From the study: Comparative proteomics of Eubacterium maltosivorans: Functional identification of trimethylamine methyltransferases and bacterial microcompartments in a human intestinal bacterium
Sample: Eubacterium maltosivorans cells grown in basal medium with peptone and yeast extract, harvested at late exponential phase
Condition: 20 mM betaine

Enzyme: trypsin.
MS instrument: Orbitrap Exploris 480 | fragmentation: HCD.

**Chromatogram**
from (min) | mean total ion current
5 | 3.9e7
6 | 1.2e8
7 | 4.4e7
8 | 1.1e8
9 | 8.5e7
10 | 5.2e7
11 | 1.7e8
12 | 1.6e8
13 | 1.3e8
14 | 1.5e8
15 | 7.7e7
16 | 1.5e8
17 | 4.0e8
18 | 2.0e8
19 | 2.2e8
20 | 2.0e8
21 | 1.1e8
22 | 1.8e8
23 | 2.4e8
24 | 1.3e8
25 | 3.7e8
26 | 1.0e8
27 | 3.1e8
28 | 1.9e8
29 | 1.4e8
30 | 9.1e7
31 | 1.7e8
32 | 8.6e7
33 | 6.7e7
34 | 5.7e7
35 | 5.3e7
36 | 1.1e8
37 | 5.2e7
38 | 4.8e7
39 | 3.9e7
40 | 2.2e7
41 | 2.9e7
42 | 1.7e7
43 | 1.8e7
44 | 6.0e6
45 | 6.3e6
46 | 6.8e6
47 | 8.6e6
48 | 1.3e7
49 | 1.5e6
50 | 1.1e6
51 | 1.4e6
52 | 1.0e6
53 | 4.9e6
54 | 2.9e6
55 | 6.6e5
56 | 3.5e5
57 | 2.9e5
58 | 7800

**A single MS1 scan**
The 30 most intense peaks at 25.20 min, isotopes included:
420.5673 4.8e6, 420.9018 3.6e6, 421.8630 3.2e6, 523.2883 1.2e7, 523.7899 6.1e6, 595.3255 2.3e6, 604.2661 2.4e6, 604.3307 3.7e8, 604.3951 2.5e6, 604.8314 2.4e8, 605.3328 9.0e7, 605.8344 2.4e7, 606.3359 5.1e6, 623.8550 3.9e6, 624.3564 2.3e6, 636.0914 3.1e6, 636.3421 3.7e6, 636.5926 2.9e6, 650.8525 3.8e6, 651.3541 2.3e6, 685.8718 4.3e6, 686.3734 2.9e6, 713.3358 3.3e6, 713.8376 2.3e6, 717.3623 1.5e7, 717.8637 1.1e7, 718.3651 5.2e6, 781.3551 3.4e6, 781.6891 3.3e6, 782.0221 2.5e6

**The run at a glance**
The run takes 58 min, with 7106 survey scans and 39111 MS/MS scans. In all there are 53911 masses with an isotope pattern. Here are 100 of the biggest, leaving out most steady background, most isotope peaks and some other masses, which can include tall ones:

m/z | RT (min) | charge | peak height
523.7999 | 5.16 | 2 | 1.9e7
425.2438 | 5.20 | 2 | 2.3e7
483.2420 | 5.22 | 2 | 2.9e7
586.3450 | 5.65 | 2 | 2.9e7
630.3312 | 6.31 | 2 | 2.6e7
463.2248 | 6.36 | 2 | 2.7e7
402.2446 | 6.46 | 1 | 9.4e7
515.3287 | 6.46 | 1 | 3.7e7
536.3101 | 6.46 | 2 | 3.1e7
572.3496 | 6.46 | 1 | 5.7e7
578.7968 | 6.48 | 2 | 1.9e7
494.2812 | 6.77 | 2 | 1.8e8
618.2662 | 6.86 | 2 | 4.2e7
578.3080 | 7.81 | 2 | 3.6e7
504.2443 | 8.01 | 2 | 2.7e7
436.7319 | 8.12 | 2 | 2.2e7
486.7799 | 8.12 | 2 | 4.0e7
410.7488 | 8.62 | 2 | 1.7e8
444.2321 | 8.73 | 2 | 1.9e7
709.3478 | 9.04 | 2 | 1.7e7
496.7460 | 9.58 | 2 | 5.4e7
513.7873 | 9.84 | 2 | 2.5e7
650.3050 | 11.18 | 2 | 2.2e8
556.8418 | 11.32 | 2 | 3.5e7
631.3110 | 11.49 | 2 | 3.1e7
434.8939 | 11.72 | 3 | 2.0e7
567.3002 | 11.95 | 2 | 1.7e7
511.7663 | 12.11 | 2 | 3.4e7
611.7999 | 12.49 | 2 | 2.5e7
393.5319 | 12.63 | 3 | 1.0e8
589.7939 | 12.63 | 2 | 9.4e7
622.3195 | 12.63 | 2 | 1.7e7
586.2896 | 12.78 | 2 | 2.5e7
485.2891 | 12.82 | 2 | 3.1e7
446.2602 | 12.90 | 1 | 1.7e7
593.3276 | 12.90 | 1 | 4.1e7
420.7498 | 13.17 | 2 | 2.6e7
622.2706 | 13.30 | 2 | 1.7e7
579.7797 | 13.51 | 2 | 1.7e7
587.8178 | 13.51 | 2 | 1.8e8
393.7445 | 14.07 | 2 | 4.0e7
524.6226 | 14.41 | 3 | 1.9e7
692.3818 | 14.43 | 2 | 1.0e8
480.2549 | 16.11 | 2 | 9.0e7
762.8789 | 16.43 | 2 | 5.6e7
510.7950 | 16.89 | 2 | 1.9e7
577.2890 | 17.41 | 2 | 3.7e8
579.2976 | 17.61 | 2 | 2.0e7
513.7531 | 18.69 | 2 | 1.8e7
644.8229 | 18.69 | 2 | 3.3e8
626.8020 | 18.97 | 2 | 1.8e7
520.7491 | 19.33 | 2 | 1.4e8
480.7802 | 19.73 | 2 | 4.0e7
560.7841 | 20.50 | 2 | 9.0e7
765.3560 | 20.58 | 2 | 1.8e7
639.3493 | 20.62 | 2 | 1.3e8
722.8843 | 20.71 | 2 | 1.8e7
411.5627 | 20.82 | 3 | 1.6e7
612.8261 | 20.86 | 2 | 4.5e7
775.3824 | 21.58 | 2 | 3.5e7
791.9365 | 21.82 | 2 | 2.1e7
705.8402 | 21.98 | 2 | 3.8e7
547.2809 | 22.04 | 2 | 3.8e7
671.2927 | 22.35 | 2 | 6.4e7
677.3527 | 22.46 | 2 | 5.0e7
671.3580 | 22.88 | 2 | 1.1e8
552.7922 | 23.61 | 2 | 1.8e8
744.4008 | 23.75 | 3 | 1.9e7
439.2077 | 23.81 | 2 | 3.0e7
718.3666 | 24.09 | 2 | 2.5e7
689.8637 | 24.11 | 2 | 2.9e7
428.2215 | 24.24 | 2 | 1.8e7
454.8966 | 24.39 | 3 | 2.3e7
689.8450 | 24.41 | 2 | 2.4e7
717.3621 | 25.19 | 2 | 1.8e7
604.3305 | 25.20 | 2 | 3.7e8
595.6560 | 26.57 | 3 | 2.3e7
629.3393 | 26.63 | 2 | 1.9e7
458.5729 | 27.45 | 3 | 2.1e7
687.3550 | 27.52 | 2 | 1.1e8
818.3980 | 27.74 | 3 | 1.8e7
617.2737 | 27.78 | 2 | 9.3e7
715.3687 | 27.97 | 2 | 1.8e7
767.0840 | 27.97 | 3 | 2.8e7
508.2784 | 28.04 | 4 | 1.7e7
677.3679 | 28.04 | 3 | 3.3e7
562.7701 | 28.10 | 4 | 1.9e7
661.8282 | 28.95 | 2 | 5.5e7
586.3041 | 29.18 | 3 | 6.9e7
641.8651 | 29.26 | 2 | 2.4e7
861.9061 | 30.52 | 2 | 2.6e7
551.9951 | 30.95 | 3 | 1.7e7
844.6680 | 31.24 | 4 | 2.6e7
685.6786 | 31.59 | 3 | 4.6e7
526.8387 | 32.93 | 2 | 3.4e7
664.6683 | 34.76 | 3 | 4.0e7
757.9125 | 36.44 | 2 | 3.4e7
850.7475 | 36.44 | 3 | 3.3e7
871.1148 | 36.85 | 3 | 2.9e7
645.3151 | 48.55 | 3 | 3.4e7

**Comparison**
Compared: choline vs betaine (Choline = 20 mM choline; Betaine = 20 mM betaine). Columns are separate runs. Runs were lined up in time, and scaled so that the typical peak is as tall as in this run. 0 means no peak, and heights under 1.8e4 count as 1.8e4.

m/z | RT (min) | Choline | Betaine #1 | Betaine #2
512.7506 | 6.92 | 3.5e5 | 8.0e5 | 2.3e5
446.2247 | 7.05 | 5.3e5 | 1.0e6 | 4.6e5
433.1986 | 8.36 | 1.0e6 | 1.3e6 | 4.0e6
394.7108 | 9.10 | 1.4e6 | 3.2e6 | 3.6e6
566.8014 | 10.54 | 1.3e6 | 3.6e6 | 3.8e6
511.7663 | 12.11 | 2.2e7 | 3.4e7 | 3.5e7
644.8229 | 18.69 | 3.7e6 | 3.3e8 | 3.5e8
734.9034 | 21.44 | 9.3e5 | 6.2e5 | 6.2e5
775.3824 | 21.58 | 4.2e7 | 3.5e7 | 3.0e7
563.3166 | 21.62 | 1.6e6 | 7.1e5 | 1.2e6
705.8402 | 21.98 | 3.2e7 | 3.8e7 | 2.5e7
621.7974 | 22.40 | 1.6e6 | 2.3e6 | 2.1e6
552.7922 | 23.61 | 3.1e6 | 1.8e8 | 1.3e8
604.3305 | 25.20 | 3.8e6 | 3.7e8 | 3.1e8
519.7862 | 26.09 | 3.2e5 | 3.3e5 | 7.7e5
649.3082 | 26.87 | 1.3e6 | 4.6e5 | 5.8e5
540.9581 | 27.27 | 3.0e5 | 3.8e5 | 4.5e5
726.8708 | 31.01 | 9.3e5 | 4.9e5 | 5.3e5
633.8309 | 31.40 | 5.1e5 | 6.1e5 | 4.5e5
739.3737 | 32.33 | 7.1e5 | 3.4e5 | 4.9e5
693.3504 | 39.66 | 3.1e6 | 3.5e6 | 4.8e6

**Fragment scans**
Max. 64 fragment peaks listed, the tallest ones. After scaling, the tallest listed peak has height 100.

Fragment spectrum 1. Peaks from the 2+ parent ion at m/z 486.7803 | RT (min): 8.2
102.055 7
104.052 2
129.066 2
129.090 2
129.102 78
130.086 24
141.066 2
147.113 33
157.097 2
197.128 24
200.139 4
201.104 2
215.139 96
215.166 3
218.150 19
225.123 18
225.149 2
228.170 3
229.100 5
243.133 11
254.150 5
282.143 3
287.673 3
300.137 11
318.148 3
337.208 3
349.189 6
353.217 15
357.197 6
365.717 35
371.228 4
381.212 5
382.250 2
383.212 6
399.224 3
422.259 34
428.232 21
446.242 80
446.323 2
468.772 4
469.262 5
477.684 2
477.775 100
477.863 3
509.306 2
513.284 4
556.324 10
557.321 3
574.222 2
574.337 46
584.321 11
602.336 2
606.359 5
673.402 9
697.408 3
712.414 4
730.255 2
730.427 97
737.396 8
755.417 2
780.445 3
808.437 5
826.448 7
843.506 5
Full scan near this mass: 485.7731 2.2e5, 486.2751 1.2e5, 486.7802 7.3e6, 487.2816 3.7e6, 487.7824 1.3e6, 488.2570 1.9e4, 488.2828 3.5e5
Labelled peaks: {"102.06": "a1", "104.05": "imm. M", "129.10": "y1-H2O", "130.09": "y1-NH3", "147.11": "y1", "157.10": "int(GV)", "200.14": "y2-H2O", "201.10": "int(PM-CO)", "215.14": "a2", "218.15": "y2", "225.12": "b2-H2O", "228.17": "int(VK)", "229.10": "int(PM)", "243.13": "b2", "282.14": "b3-H2O", "287.67": "y5^2+", "300.14": "int(PMA)", "337.21": "y6^2+", "349.19": "y3", "357.20": "int(KPM)", "365.72": "y7^2+", "371.23": "a4", "381.21": "b4-H2O", "399.22": "b4", "422.26": "y8^2+", "428.23": "y4-H2O", "446.24": "y4", "477.78": "precursor-H2O^2+", "509.31": "b5-H2O", "574.34": "y5", "606.36": "b6-H2O", "673.40": "y6", "730.43": "y7", "737.40": "b7-H2O", "755.42": "b7", "808.44": "b8-H2O", "826.45": "b8", "843.51": "y8"}
Shortlist: {"ELGVKPMAK": "99%"}
Source protein: Acetyl-CoA acetyltransferase (CPZ25_015195, A0A4V1GMA6)

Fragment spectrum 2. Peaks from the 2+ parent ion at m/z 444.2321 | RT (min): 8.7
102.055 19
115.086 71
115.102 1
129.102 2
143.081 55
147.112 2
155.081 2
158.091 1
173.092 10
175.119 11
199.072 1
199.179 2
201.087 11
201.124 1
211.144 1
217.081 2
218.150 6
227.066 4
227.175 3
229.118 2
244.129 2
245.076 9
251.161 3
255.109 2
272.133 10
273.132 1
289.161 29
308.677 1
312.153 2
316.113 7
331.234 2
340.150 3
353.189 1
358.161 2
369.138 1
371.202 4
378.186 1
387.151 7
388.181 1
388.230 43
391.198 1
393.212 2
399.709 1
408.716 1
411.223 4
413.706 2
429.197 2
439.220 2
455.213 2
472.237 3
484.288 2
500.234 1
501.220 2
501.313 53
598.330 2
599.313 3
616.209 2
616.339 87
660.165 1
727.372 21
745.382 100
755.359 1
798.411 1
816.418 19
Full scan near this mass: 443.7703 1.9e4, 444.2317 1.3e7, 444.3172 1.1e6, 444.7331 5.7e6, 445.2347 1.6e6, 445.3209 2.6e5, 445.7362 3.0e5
Labelled peaks: {"102.06": "imm. E", "115.09": "a2", "143.08": "b2", "158.09": "y1-NH3", "173.09": "int(AE-CO)", "175.12": "y1", "201.09": "int(AE)", "201.12": "int(DL-CO)", "217.08": "int(ED-CO)", "227.07": "int(ED-H2O)", "229.12": "int(DL)", "244.13": "a3", "245.08": "int(ED)", "251.16": "y4^2+", "272.13": "y2-NH3", "289.16": "y2", "308.68": "y5^2+", "316.11": "int(AED)", "340.15": "int(EDL-H2O)", "358.16": "int(EDL)", "369.14": "b4-H2O", "371.20": "y3-NH3", "387.15": "b4", "388.23": "y3", "399.71": "y7-H2O^2+", "408.72": "y7^2+", "429.20": "int(AEDL)", "472.24": "a5", "484.29": "y4-NH3", "500.23": "b5", "501.31": "y4", "598.33": "y5-H2O", "616.34": "y5", "727.37": "y6-H2O", "745.38": "y6", "798.41": "y7-H2O", "816.42": "y7"}
Shortlist: {"AAEDLVNR": "99%"}
Source protein: Propanediol dehydratase large subunit PduC (pduC, A0A4P9C890)

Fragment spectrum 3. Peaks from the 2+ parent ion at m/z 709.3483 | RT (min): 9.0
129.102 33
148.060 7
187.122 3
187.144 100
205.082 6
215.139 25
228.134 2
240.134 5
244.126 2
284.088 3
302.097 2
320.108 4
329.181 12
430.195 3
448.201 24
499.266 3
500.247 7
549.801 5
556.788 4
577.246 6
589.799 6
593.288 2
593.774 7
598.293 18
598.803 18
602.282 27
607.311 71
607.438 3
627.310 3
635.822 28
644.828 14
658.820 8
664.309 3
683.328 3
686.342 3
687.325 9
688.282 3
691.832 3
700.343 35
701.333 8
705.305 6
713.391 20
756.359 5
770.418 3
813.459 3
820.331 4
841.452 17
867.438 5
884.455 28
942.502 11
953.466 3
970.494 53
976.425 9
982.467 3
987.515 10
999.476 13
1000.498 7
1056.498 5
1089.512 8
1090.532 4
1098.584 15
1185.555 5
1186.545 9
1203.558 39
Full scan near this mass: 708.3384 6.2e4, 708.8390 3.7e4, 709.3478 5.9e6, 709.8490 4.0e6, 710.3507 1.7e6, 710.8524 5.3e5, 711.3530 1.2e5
Labelled peaks: {"148.06": "y1", "187.14": "a2", "205.08": "y2", "215.14": "b2", "228.13": "int(IN)", "244.13": "int(KD)", "302.10": "y3-H2O", "320.11": "y3", "329.18": "b3", "430.20": "y4-H2O", "448.20": "y4", "549.80": "b9^2+", "577.25": "y5", "593.77": "y10-NH3^2+", "598.80": "b10-NH3^2+", "602.28": "y10^2+", "607.31": "b10^2+", "627.31": "b11-NH3^2+", "635.82": "b11^2+", "658.82": "y11^2+", "688.28": "y6-NH3", "700.34": "precursor-H2O^2+", "705.31": "y6", "713.39": "b6", "813.46": "a7", "820.33": "y7", "841.45": "b7", "942.50": "a8", "953.47": "b8-NH3", "970.49": "b8", "976.43": "y8", "1089.51": "y9", "1098.58": "b9", "1185.56": "y10-H2O", "1203.56": "y10"}
Shortlist: {"TINLRDQEKDGE": "99%"}
Source protein: 5,10-methylenetetrahydrofolate reductase (CPZ25_011930, A0A4P9C970)

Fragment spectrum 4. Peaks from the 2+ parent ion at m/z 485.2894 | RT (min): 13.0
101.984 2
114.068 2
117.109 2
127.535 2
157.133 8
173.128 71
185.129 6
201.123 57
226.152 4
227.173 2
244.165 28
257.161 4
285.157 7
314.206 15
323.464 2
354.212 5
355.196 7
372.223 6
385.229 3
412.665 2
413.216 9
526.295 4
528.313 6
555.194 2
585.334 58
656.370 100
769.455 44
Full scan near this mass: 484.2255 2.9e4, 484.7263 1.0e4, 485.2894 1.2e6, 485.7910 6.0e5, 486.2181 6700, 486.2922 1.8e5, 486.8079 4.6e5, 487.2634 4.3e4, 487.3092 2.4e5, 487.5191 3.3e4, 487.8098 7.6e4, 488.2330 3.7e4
Labelled peaks: {"157.13": "int(IA-CO)", "173.13": "a2", "185.13": "int(IA)", "201.12": "b2", "226.15": "y2-H2O", "227.17": "int(LI)", "244.17": "y2", "285.16": "int(GVQ)", "314.21": "b3", "354.21": "y3-H2O", "355.20": "y3-NH3", "372.22": "y3", "385.23": "y8^2+", "528.31": "y5", "585.33": "y6", "656.37": "y7", "769.46": "y8"}
Shortlist: {"SLIAGGVQPK": "99%"}
Source protein: Bifunctional protein FolD (folD, A0A4P9CB19)

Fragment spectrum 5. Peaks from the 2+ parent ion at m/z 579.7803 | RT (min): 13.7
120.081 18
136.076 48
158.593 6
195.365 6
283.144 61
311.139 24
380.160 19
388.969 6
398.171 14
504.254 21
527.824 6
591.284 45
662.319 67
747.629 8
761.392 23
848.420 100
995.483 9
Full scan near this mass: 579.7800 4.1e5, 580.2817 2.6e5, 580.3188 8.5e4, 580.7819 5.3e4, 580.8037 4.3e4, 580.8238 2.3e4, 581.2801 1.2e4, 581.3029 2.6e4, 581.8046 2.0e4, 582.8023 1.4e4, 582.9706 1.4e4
Labelled peaks: {"120.08": "imm. F", "136.08": "imm. Y", "283.14": "a2", "311.14": "b2", "380.16": "b3-H2O", "398.17": "b3", "504.25": "y6", "591.28": "y7", "662.32": "y8", "761.39": "y9", "848.42": "y10", "995.48": "y11"}
Shortlist: {"YFSVASGGGTGR": "99%"}
Source protein: GGGtGRT protein (CPZ25_016665, A0A4V1GMD3)

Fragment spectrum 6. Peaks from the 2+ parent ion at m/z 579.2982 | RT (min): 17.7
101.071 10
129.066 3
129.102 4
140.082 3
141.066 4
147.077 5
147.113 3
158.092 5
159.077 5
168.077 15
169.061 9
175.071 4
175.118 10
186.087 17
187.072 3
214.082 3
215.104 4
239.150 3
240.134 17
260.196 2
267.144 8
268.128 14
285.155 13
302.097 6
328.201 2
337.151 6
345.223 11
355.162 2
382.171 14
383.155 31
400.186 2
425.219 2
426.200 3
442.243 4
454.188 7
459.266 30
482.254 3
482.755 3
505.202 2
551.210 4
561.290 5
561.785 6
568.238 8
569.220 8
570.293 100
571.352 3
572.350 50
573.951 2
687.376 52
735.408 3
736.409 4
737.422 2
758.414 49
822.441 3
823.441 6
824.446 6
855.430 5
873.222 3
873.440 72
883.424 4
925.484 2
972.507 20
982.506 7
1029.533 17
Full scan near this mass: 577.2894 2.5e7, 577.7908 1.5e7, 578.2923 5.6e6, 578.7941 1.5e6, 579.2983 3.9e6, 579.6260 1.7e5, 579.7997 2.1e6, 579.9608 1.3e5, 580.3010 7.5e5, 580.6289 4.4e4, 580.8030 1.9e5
Labelled peaks: {"101.07": "a1", "158.09": "a2", "159.08": "int(DA-CO)", "168.08": "b2-H2O", "169.06": "b2-NH3", "175.12": "y1", "186.09": "b2", "187.07": "int(DA)", "215.10": "int(VD)", "267.14": "b3-H2O", "268.13": "b3-NH3", "285.16": "b3", "302.10": "int(DAD)", "328.20": "y3-NH3", "345.22": "y3", "382.17": "b4-H2O", "383.16": "b4-NH3", "400.19": "b4", "442.24": "y4-NH3", "454.19": "b5-NH3", "459.27": "y4", "568.24": "b6-H2O", "569.22": "b6-NH3", "570.29": "precursor-H2O^2+", "572.35": "y5", "687.38": "y6", "758.41": "y7", "855.43": "y8-H2O", "873.44": "y8", "972.51": "y9", "1029.53": "y10"}
Shortlist: {"QGVDADINGLR": "99%"}
Source protein: Keratin, type I cytoskeletal 9 (KRT9, P35527, Homo sapiens) (or a close relative), a common contaminant

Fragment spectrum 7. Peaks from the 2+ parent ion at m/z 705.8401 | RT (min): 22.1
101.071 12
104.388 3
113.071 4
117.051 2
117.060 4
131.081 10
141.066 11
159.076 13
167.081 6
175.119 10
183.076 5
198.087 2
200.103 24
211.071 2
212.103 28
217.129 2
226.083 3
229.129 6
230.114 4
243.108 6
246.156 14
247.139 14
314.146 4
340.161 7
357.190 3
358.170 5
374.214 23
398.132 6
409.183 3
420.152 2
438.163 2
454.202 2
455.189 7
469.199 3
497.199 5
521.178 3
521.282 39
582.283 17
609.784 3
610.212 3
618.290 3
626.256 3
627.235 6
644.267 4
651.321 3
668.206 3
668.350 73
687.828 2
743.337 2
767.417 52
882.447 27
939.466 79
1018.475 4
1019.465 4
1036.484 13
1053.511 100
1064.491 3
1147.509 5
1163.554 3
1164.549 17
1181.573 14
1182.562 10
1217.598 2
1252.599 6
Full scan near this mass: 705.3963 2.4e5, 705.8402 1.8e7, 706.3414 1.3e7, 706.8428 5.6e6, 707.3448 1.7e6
Labelled peaks: {"101.07": "imm. Q", "131.08": "a2", "141.07": "b2-H2O", "159.08": "b2", "175.12": "y1", "200.10": "int(AQ)", "212.10": "b3-H2O", "229.13": "y2-NH3", "230.11": "b3", "243.11": "int(QN)", "246.16": "y2", "314.15": "int(AQN)", "340.16": "b4-H2O", "357.19": "y3-NH3", "358.17": "b4", "374.21": "y3", "454.20": "b5-H2O", "455.19": "b5-NH3", "521.28": "y4", "582.28": "y10-H2O^2+", "618.29": "y11-NH3^2+", "626.26": "b7-H2O", "627.24": "b7-NH3", "644.27": "b7", "651.32": "y5-NH3", "668.35": "y5", "743.34": "b8", "767.42": "y6", "882.45": "y7", "939.47": "y8", "1019.47": "b10-H2O", "1036.48": "y9-NH3", "1053.51": "y9", "1147.51": "b11-H2O", "1163.55": "y10-H2O", "1164.55": "y10-NH3", "1181.57": "y10", "1252.60": "y11"}
Shortlist: {"GTAQNGDVFFQAR": "99%"}
Source protein: Pyruvate:ferredoxin oxidoreductase (nifJ, A0A4P9C5U9)

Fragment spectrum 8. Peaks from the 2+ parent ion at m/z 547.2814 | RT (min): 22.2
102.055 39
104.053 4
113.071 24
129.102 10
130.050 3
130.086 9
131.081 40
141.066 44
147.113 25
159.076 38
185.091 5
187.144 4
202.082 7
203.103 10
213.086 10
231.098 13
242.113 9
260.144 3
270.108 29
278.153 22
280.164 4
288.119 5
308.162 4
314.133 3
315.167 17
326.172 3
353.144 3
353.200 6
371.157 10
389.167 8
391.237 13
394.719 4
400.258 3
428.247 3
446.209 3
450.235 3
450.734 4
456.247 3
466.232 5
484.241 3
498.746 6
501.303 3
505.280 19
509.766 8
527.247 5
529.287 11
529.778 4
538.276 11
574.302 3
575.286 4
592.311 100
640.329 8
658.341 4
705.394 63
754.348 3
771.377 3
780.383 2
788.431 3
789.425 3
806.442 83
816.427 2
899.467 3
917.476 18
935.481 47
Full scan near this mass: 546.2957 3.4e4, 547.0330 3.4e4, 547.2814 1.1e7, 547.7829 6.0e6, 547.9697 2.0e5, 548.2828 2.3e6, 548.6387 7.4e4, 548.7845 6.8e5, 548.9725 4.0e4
Labelled peaks: {"102.06": "imm. E", "104.05": "imm. M", "129.10": "y1-H2O", "130.09": "y1-NH3", "131.08": "a2", "141.07": "b2-H2O", "147.11": "y1", "159.08": "b2", "202.08": "int(SN)", "203.10": "int(TE-CO)", "213.09": "int(TE-H2O)", "231.10": "int(TE)", "260.14": "y2-H2O", "270.11": "b3-H2O", "278.15": "y2", "288.12": "b3", "315.17": "int(LSN)", "353.20": "y6^2+", "371.16": "b4-H2O", "389.17": "b4", "391.24": "y3", "394.72": "y7-H2O^2+", "428.25": "int(LSNL)", "446.21": "int(SNLM)", "484.24": "b5-H2O", "505.28": "y4", "509.77": "y9-H2O^2+", "538.28": "precursor-H2O^2+", "574.30": "y5-H2O", "575.29": "y5-NH3", "592.31": "y5", "705.39": "y6", "788.43": "y7-H2O", "806.44": "y7", "917.48": "y8-H2O", "935.48": "y8"}
Shortlist: {"GTETLSNLMK": "99%"}
Source protein: Rubrerythrin family protein (CPZ25_016520, A0A4P9CB56)

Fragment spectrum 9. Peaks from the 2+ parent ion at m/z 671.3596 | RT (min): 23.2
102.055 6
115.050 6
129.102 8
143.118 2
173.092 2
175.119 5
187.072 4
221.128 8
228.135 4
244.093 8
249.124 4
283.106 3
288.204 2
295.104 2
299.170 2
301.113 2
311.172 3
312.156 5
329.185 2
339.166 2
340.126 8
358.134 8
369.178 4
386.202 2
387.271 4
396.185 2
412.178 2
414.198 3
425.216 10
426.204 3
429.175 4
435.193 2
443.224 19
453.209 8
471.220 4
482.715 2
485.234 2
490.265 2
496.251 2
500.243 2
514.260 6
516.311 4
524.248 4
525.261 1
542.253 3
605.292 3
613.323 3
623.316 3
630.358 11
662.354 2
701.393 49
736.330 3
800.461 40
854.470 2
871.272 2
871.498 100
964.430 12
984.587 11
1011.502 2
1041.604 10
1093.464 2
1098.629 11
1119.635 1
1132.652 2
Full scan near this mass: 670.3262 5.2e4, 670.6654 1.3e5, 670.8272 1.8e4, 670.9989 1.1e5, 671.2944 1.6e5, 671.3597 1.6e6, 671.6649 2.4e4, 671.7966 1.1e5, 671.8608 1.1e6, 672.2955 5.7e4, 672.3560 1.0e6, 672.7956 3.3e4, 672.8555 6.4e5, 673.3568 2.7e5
Labelled peaks: {"102.06": "imm. E", "115.05": "b2", "175.12": "y1", "187.07": "int(GE)", "228.14": "int(GGI)", "244.09": "b3", "283.11": "b4-H2O", "288.20": "y2", "299.17": "int(GGIA)", "301.11": "b4", "340.13": "b5-H2O", "358.13": "b5", "387.27": "y3", "414.20": "int(VANE)", "443.22": "a6", "453.21": "b6-H2O", "471.22": "b6", "514.26": "a7", "516.31": "y4", "524.25": "b7-H2O", "542.25": "b7", "613.32": "y5-NH3", "623.32": "b8-H2O", "630.36": "y5", "662.35": "precursor-H2O^2+", "701.39": "y6", "800.46": "y7", "854.47": "y8-NH3", "871.50": "y8", "984.59": "y9", "1041.60": "y10", "1098.63": "y11"}
Shortlist: {"GGEGGIAVANEVIR": "99%"}
Source protein: Formate--tetrahydrofolate ligase (fhs, A0A4P9C900)
Further peaks fit a co-eluting peptide: TFEPMMDSEVR, charge 2, m/z 671.30; its peaks: b2 249.12, y4 490.27, y5 605.29, y6 736.33, y9 1093.46

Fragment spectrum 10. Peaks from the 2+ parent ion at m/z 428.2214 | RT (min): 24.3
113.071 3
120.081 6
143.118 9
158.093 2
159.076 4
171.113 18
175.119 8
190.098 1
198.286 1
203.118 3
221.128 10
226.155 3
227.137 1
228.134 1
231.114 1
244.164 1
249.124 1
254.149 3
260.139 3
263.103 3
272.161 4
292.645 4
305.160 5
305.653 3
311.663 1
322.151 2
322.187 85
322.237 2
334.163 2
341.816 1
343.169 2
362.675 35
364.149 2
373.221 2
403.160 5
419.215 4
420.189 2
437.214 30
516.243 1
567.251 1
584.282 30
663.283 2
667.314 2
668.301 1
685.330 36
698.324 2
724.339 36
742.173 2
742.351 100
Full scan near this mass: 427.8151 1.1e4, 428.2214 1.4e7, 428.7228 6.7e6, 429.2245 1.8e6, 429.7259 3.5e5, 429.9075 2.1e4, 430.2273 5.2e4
Labelled peaks: {"120.08": "imm. F", "143.12": "a2", "158.09": "y1-NH3", "159.08": "int(GT)", "171.11": "b2", "175.12": "y1", "221.13": "int(TF-CO)", "231.11": "int(TF-H2O)", "244.16": "a3", "249.12": "int(TF)", "254.15": "b3-H2O", "263.10": "int(FD)", "272.16": "b3", "292.65": "y4^2+", "305.16": "y2-NH3", "322.19": "y2", "334.16": "y5-H2O^2+", "343.17": "y5^2+", "362.68": "y6-H2O^2+", "364.15": "int(TFD)", "419.22": "precursor-H2O^2+", "420.19": "y3-NH3", "437.21": "y3", "516.24": "b5-H2O", "567.25": "y4-NH3", "584.28": "y4", "667.31": "y5-H2O", "668.30": "y5-NH3", "685.33": "y5", "724.34": "y6-H2O", "742.35": "y6"}
Shortlist: {"LGTFDFR": "99%"}
Source protein: Dihydrolipoyl dehydrogenase (lpdA, A0A4P9CBA1)

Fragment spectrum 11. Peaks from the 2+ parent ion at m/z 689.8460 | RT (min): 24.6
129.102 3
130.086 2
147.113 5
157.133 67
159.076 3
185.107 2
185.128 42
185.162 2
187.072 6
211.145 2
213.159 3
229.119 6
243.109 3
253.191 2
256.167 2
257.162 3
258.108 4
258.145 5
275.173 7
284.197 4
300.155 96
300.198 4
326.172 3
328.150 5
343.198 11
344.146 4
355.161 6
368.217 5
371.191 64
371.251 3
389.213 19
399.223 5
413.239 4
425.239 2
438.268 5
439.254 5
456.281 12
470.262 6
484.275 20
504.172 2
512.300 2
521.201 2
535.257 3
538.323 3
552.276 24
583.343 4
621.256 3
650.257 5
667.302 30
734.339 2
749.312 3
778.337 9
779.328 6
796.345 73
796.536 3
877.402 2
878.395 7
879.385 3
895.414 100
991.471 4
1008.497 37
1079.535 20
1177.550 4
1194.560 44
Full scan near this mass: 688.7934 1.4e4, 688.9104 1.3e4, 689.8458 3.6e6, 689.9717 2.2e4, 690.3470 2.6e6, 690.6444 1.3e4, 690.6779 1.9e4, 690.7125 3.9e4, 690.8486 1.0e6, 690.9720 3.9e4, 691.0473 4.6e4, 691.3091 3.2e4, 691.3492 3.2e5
Labelled peaks: {"129.10": "y1-H2O", "130.09": "y1-NH3", "147.11": "y1", "157.13": "a2", "159.08": "int(DA-CO)", "185.13": "b2", "187.07": "int(DA)", "213.16": "int(LV)", "229.12": "int(LD)", "243.11": "int(NQ)", "257.16": "y2-H2O", "258.15": "y2-NH3", "275.17": "y2", "284.20": "int(ALV)", "300.16": "b3", "343.20": "a4", "344.15": "int(VED)", "371.19": "b4", "389.21": "y3", "399.22": "int(DALV)", "413.24": "int(LDAL)", "456.28": "a5", "484.28": "b5", "521.20": "int(DYNQ)", "552.28": "y4", "583.34": "b6", "667.30": "y5", "778.34": "y6-H2O", "796.35": "y6", "877.40": "y7-H2O", "878.40": "y7-NH3", "895.41": "y7", "991.47": "y8-NH3", "1008.50": "y8", "1079.54": "y9", "1194.56": "y10"}
Shortlist: {"ALDALVEDYNQK": "99%"}
Source protein: Glutamate decarboxylase (CPZ25_017700, A0A4P9CDW7)

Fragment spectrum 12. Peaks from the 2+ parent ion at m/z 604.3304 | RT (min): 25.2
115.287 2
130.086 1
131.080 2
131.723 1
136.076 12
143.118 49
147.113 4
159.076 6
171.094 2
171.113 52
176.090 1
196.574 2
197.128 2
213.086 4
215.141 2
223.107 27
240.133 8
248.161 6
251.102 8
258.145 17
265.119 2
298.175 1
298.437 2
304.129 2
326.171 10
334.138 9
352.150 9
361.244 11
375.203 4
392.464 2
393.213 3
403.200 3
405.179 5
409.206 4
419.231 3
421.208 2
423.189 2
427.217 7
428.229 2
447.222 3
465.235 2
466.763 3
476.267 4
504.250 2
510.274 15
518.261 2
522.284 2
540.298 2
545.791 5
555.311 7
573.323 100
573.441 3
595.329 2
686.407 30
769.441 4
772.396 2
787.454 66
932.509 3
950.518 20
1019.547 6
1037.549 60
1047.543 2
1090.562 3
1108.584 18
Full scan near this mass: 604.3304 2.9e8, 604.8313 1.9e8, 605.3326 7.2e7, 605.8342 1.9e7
Labelled peaks: {"130.09": "y1-NH3", "131.08": "int(AS-CO)", "136.08": "imm. Y", "143.12": "a2", "147.11": "y1", "159.08": "int(AS)", "171.11": "b2", "213.09": "int(PD)", "223.11": "int(SY-CO)", "240.13": "b3-H2O", "248.16": "y2", "251.10": "int(SY)", "258.15": "b3", "265.12": "int(YT)", "326.17": "int(LPD)", "334.14": "int(SYT-H2O)", "352.15": "int(SYT)", "361.24": "y3", "393.21": "a4", "403.20": "b4-H2O", "421.21": "b4", "423.19": "int(ASYT)", "427.22": "int(TLPD)", "465.24": "int(SYTL)", "476.27": "y4", "510.27": "y9-H2O^2+", "545.79": "y10-H2O^2+", "555.31": "y5-H2O", "573.32": "y5", "595.33": "precursor-H2O^2+", "686.41": "y6", "769.44": "y7-H2O", "787.45": "y7", "932.51": "y8-H2O", "950.52": "y8", "1019.55": "y9-H2O", "1037.55": "y9", "1108.58": "y10"}
Shortlist: {"VASYTLPDLTK": "99%"}
Source protein: Trimethylamine methyltransferase (CPZ25_013865, A0A4P9C9U6)

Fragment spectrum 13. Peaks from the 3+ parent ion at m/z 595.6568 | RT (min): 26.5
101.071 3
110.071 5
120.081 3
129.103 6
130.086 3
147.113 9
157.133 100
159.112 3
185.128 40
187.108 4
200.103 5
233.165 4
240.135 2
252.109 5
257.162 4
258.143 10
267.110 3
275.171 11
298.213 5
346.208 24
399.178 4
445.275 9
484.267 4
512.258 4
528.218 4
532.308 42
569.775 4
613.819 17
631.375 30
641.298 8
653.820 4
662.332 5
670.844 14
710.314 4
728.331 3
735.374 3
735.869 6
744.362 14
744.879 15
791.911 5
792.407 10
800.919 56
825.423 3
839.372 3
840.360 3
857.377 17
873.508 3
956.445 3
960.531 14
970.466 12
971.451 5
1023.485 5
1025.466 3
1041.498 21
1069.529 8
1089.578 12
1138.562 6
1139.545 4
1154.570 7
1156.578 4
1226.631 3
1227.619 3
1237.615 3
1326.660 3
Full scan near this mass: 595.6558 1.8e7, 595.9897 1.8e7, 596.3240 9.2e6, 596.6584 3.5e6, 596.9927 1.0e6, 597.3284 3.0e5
Labelled peaks: {"101.07": "imm. Q", "110.07": "imm. H", "120.08": "imm. F", "129.10": "y1-H2O", "130.09": "y1-NH3", "147.11": "y1", "157.13": "a2", "159.11": "int(VS-CO)", "185.13": "b2", "187.11": "int(VS)", "200.10": "int(AQ)", "252.11": "int(NH)", "257.16": "y2-H2O", "258.14": "y2-NH3", "267.11": "int(HE)", "275.17": "y2", "298.21": "b3", "346.21": "y3", "399.18": "int(FNH)", "445.28": "b4", "512.26": "int(LFNH)", "528.22": "int(FNHE)", "532.31": "y5", "613.82": "y11^2+", "631.38": "y6", "662.33": "b12-NH3^2+", "670.84": "b12^2+", "735.37": "y13-H2O^2+", "735.87": "y13-NH3^2+", "791.91": "y14-H2O^2+", "792.41": "y14-NH3^2+", "800.92": "y14^2+", "825.42": "b7", "873.51": "y8", "960.53": "y9", "1023.49": "b9-H2O", "1041.50": "b9", "1089.58": "y10", "1154.57": "b10", "1226.63": "y11"}
Shortlist: {"AILFNHESEIVSVAQK": "99%"}
Source protein: Glycerol kinase (glpK, A0A4P9C9B7)

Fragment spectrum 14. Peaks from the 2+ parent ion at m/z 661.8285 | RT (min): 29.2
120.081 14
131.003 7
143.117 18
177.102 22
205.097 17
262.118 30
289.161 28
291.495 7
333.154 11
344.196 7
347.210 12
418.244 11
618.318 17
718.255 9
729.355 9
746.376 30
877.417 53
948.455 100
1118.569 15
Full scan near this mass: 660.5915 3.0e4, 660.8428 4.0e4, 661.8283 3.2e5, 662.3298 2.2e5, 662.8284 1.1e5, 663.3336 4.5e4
Labelled peaks: {"120.08": "imm. F", "177.10": "a2", "205.10": "b2", "262.12": "b3", "289.16": "y3", "618.32": "y6", "729.36": "y7-NH3", "746.38": "y7", "877.42": "y8", "948.46": "y9", "1118.57": "y11"}
Shortlist: {"GFGIAMQTLDGGR": "99%"}
Source protein: Acyl-CoA dehydrogenase (CPZ25_015210, A0A4P9CAK9)

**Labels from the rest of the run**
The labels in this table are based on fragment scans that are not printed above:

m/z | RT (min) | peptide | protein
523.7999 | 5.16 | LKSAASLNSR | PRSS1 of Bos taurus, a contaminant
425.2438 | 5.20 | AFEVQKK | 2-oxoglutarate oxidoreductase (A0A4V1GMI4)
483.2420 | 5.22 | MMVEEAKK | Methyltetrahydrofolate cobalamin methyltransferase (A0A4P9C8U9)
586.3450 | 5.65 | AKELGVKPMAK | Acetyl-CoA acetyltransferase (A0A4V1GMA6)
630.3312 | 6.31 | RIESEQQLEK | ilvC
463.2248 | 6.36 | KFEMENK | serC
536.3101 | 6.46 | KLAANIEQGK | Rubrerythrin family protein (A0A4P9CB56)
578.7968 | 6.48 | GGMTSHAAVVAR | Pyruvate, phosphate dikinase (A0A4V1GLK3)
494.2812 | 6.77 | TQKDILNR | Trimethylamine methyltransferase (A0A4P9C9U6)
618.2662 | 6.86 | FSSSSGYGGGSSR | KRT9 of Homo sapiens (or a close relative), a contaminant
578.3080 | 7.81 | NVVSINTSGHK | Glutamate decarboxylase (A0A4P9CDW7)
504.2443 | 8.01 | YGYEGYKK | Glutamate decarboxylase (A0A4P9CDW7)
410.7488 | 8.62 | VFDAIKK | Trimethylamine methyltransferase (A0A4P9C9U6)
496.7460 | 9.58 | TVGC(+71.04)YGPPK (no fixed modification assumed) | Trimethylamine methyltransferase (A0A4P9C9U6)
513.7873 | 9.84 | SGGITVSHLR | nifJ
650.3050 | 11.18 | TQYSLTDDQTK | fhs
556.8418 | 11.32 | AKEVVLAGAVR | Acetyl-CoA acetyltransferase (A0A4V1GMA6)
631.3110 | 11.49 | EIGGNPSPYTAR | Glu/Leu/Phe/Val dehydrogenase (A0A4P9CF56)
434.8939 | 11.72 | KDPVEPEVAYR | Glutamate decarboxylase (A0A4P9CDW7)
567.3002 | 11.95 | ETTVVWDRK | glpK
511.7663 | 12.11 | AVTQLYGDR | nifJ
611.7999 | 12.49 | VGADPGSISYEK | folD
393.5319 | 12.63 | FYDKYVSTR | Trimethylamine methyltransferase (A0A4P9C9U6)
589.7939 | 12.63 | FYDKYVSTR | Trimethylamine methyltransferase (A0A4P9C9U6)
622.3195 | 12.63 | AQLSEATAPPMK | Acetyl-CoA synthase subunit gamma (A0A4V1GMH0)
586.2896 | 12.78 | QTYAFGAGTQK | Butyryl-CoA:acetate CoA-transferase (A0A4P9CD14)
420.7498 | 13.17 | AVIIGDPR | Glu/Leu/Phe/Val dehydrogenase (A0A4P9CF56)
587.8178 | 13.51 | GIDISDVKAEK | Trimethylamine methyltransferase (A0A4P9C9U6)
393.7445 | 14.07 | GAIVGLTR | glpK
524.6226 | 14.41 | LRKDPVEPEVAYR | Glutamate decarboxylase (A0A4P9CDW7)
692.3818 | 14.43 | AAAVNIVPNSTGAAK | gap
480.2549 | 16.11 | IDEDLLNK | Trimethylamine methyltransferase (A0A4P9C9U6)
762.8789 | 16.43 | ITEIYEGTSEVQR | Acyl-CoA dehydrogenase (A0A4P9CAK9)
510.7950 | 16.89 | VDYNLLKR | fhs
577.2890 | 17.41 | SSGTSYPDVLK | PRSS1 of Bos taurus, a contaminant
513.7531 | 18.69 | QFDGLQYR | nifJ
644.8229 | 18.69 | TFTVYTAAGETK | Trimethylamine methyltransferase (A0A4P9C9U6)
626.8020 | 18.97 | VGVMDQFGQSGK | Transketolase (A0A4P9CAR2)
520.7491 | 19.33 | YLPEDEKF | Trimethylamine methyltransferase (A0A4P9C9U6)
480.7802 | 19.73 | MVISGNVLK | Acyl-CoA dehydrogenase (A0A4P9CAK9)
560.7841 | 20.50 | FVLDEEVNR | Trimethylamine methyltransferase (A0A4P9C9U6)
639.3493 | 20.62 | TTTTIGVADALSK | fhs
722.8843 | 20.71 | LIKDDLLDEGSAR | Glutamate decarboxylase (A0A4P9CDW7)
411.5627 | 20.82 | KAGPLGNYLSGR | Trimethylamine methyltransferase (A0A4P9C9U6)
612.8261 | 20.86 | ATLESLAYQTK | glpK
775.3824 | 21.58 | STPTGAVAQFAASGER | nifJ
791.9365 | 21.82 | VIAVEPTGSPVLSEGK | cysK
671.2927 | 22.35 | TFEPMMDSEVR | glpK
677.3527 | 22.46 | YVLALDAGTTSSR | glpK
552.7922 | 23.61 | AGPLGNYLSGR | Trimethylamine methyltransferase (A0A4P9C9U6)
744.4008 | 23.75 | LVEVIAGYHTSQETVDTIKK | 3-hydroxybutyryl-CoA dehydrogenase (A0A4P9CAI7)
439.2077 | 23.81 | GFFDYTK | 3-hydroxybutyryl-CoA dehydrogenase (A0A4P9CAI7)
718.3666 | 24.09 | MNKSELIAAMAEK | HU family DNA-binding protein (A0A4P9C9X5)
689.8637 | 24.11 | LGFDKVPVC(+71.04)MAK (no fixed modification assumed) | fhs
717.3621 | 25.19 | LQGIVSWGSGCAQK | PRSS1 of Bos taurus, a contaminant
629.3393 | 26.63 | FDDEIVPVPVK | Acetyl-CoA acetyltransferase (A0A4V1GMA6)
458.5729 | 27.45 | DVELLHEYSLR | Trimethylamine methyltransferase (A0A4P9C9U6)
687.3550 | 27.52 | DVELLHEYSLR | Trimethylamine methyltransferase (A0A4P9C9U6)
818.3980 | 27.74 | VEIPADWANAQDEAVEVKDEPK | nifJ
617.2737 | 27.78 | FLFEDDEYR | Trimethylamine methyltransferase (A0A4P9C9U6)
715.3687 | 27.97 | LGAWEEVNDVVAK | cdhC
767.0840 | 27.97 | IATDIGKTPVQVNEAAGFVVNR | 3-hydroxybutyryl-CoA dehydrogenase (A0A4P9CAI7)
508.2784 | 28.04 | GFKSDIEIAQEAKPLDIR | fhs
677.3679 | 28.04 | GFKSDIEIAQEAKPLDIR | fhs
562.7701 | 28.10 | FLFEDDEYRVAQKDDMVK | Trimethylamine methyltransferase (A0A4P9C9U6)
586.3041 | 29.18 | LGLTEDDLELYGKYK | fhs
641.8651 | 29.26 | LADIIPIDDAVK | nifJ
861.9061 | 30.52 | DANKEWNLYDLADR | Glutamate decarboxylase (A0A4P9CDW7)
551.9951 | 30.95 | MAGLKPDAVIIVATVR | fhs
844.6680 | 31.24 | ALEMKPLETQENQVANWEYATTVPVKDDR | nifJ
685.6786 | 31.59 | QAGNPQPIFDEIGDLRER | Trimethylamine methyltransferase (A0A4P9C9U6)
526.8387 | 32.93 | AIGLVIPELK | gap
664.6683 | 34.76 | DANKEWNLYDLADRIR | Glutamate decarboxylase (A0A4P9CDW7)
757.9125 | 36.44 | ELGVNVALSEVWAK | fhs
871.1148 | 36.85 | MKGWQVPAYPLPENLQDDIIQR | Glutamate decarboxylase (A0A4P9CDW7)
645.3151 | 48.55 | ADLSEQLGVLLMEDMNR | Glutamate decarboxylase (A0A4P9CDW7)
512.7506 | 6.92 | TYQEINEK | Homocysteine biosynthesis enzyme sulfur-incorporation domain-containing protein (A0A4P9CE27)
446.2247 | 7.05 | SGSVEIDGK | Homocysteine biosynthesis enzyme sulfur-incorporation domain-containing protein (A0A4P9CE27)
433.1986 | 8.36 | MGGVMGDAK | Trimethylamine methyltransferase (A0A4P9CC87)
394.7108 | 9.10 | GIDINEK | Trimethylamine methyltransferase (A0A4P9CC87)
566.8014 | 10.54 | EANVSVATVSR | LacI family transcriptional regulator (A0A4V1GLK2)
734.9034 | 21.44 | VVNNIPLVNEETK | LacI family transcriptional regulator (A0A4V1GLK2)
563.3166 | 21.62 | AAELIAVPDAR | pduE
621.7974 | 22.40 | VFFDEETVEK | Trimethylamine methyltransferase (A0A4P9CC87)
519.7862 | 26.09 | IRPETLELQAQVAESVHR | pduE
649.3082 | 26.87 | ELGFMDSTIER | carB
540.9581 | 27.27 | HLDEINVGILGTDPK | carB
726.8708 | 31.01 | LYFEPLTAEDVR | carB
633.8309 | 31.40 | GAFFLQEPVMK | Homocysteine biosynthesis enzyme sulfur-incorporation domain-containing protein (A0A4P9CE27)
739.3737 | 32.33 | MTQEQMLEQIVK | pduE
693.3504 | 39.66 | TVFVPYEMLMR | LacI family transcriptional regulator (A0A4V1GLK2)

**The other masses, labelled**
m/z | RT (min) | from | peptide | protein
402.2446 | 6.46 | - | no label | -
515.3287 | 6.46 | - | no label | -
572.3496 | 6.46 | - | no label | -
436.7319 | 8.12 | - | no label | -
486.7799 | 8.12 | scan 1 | ELGVKPMAK | Acetyl-CoA acetyltransferase (A0A4V1GMA6)
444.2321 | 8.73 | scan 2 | AAEDLVNR | pduC
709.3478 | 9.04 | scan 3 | TINLRDQEKDGE | 5,10-methylenetetrahydrofolate reductase (A0A4P9C970)
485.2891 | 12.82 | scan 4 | SLIAGGVQPK | folD
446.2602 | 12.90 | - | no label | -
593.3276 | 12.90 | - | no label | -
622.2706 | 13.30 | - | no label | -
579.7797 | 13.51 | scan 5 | YFSVASGGGTGR | GGGtGRT protein (A0A4V1GMD3)
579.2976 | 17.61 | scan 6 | QGVDADINGLR | KRT9 of Homo sapiens (or a close relative), a contaminant
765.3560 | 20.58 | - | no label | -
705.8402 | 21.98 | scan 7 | GTAQNGDVFFQAR | nifJ
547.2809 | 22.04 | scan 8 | GTETLSNLMK | Rubrerythrin family protein (A0A4P9CB56)
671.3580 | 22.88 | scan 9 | GGEGGIAVANEVIR | fhs
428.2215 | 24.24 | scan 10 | LGTFDFR | lpdA
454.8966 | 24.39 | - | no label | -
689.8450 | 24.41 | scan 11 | ALDALVEDYNQK | Glutamate decarboxylase (A0A4P9CDW7)
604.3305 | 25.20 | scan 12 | VASYTLPDLTK | Trimethylamine methyltransferase (A0A4P9C9U6)
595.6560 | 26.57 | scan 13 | AILFNHESEIVSVAQK | glpK
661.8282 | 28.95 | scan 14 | GFGIAMQTLDGGR | Acyl-CoA dehydrogenase (A0A4P9CAK9)
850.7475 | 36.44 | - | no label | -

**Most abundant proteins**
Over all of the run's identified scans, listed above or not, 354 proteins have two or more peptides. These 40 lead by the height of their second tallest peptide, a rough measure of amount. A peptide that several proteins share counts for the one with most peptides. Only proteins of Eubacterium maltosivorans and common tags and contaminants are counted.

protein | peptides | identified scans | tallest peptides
Trimethylamine methyltransferase (CPZ25_013865, A0A4P9C9U6) | 63 | 228 | 3.7e8 3.3e8 1.8e8
Formate--tetrahydrofolate ligase (fhs, A0A4P9C900) | 51 | 139 | 2.2e8 1.3e8 1.1e8
Acyl-CoA dehydrogenase (CPZ25_015210, A0A4P9CAK9) | 26 | 65 | 5.6e7 5.5e7 4.0e7
Glycerol kinase (glpK, A0A4P9C9B7) | 28 | 68 | 6.4e7 5.0e7 4.5e7
Keratin, type I cytoskeletal 9 (KRT9, P35527, Homo sapiens), a common contaminant | 17 | 30 | 4.7e7 4.2e7 2.0e7
Glutamate decarboxylase (CPZ25_017700, A0A4P9CDW7) | 42 | 140 | 4.0e7 3.6e7 3.4e7
Pyruvate:ferredoxin oxidoreductase (nifJ, A0A4P9C5U9) | 66 | 136 | 3.8e7 3.5e7 3.4e7
Acetyl-CoA acetyltransferase (CPZ25_015195, A0A4V1GMA6) | 36 | 91 | 4.0e7 3.5e7 2.9e7
Glyceraldehyde-3-phosphate dehydrogenase (gap, A0A4P9CD46) | 19 | 56 | 1.0e8 3.4e7 1.2e7
Rubrerythrin family protein (CPZ25_016520, A0A4P9CB56) | 12 | 23 | 3.8e7 3.1e7 5.1e6
3-hydroxybutyryl-CoA dehydrogenase (CPZ25_015205, A0A4P9CAI7) | 8 | 31 | 3.0e7 2.8e7 1.9e7
Glu/Leu/Phe/Val dehydrogenase (CPZ25_019405, A0A4P9CF56) | 18 | 44 | 3.1e7 2.6e7 1.0e7
Bifunctional protein FolD (folD, A0A4P9CB19) | 8 | 17 | 3.1e7 2.5e7 1.2e7
Serine protease 1 (PRSS1, P00760, Bos taurus), a common contaminant | 17 | 48 | 3.7e8 1.9e7 1.8e7
Phosphoserine aminotransferase (serC, A0A4P9CB50) | 20 | 33 | 2.7e7 1.6e7 1.3e7
Keratin, type II cytoskeletal 1 (KRT1, P04264, Homo sapiens), a common contaminant | 32 | 52 | 2.4e7 1.4e7 1.0e7
CO-methylating acetyl-CoA synthase (cdhC, A0A4P9CC37) | 27 | 42 | 1.8e7 1.4e7 1.1e7
2-oxoglutarate oxidoreductase (CPZ25_019425, A0A4V1GMI4) | 10 | 14 | 2.3e7 1.3e7 2.4e6
HU family DNA-binding protein (CPZ25_009200, A0A4P9C9X5) | 7 | 21 | 2.5e7 1.2e7 5.2e6
Cysteine synthase (cysK, A0A4P9CC48) | 19 | 33 | 2.1e7 1.0e7 7.7e6
Dihydrolipoyl dehydrogenase (lpdA, A0A4P9CBA1) | 15 | 25 | 1.8e7 1.0e7 4.7e6
FAD-binding protein (CPZ25_013410, A0A4P9CC13) | 18 | 27 | 1.3e7 9.9e6 5.8e6
Large ribosomal subunit protein bL20 (rplT, A0A4P9C512) | 4 | 6 | 1.2e7 9.4e6 8.1e5
Small ribosomal subunit protein uS13 (rpsM, A0A4P9C8H4) | 8 | 21 | 1.0e7 9.1e6 3.7e6
Acetyl-CoA synthase subunit gamma (CPZ25_018695, A0A4V1GMH0) | 16 | 29 | 1.7e7 9.0e6 2.2e6
Butyryl-CoA:acetate CoA-transferase (CPZ25_020360, A0A4P9CD14) | 13 | 25 | 2.5e7 9.0e6 6.0e6
Pyruvate, phosphate dikinase (CPZ25_001755, A0A4V1GLK3) | 29 | 53 | 1.9e7 8.6e6 5.7e6
Chaperonin GroEL (groL, A0A4P9CBZ7) | 21 | 34 | 8.8e6 8.6e6 7.3e6
FprA family A-type flavoprotein (CPZ25_007960, A0A4P9C991) | 10 | 15 | 1.2e7 8.6e6 1.7e6
Keratin, type I cytoskeletal 10 (KRT10, P13645, Homo sapiens), a common contaminant | 18 | 27 | 8.9e6 8.1e6 6.6e6
GGGtGRT protein (CPZ25_016665, A0A4V1GMD3) | 11 | 15 | 1.7e7 7.3e6 5.8e6
Ribosome-recycling factor (frr, A0A2A5TA57) | 5 | 8 | 1.1e7 6.8e6 2.2e6
Rubrerythrin family protein (CPZ25_011190, A0A4P9C8N2) | 12 | 24 | 7.4e6 6.3e6 5.6e6
Ketol-acid reductoisomerase (NADP(+)) (ilvC, A0A4P9C686) | 11 | 19 | 2.6e7 5.9e6 4.0e6
Small ribosomal subunit protein uS7 (rpsG, A0A4P9C8U5) | 7 | 12 | 6.9e6 5.8e6 4.4e6
4Fe-4S dicluster domain-containing protein (CPZ25_006590, A0A4P9C6H4) | 32 | 48 | 6.9e6 5.6e6 4.5e6
Glucose-6-phosphate isomerase (pgi, A0A4V1GLI7) | 10 | 12 | 5.8e6 5.6e6 3.8e6
V-type ATP synthase beta chain (atpB, A0A4P9C4Y7) | 14 | 30 | 5.8e6 5.5e6 5.1e6
LacI family transcriptional regulator (CPZ25_001705, A0A4V1GLK2) | 8 | 11 | 6.6e6 5.4e6 3.6e6
Methylenetetrahydrofolate reductase (CPZ25_011925, A0A4P9C984) | 7 | 11 | 7.3e6 5.4e6 1.6e6

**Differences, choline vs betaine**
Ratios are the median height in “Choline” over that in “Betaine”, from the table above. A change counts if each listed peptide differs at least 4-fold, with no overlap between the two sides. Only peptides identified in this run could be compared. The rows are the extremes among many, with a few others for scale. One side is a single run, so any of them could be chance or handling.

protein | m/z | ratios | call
Carbamoyl phosphate synthase large chain (carB, A0A4V1GM06) | 726.8708, 649.3082, 540.9581 | 1.8, 2.5, 0.72 | no clear change
Propanediol dehydratase small subunit PduE (pduE, A0A4V1GM22) | 563.3166, 739.3737, 519.7862 | 1.7, 1.7, 0.58 | no clear change
Pyruvate:ferredoxin oxidoreductase (nifJ, A0A4P9C5U9) | 705.8402, 775.3824, 511.7663 | 1, 1.3, 0.64 | no clear change
LacI family transcriptional regulator (CPZ25_001705, A0A4V1GLK2) | 566.8014, 693.3504, 734.9034 | 0.35, 0.75, 1.5 | no clear change
Homocysteine biosynthesis enzyme sulfur-incorporation domain-containing protein (CPZ25_018535, A0A4P9CE27) | 446.2247, 512.7506, 633.8309 | 0.73, 0.68, 0.96 | no clear change
Trimethylamine methyltransferase (CPZ25_014370, A0A4P9CC87) | 394.7108, 621.7974, 433.1986 | 0.41, 0.73, 0.38 | no clear change
Trimethylamine methyltransferase (CPZ25_013865, A0A4P9C9U6) | 604.3305, 644.8229, 552.7922 | 0.011, 0.011, 0.02 | lower in Choline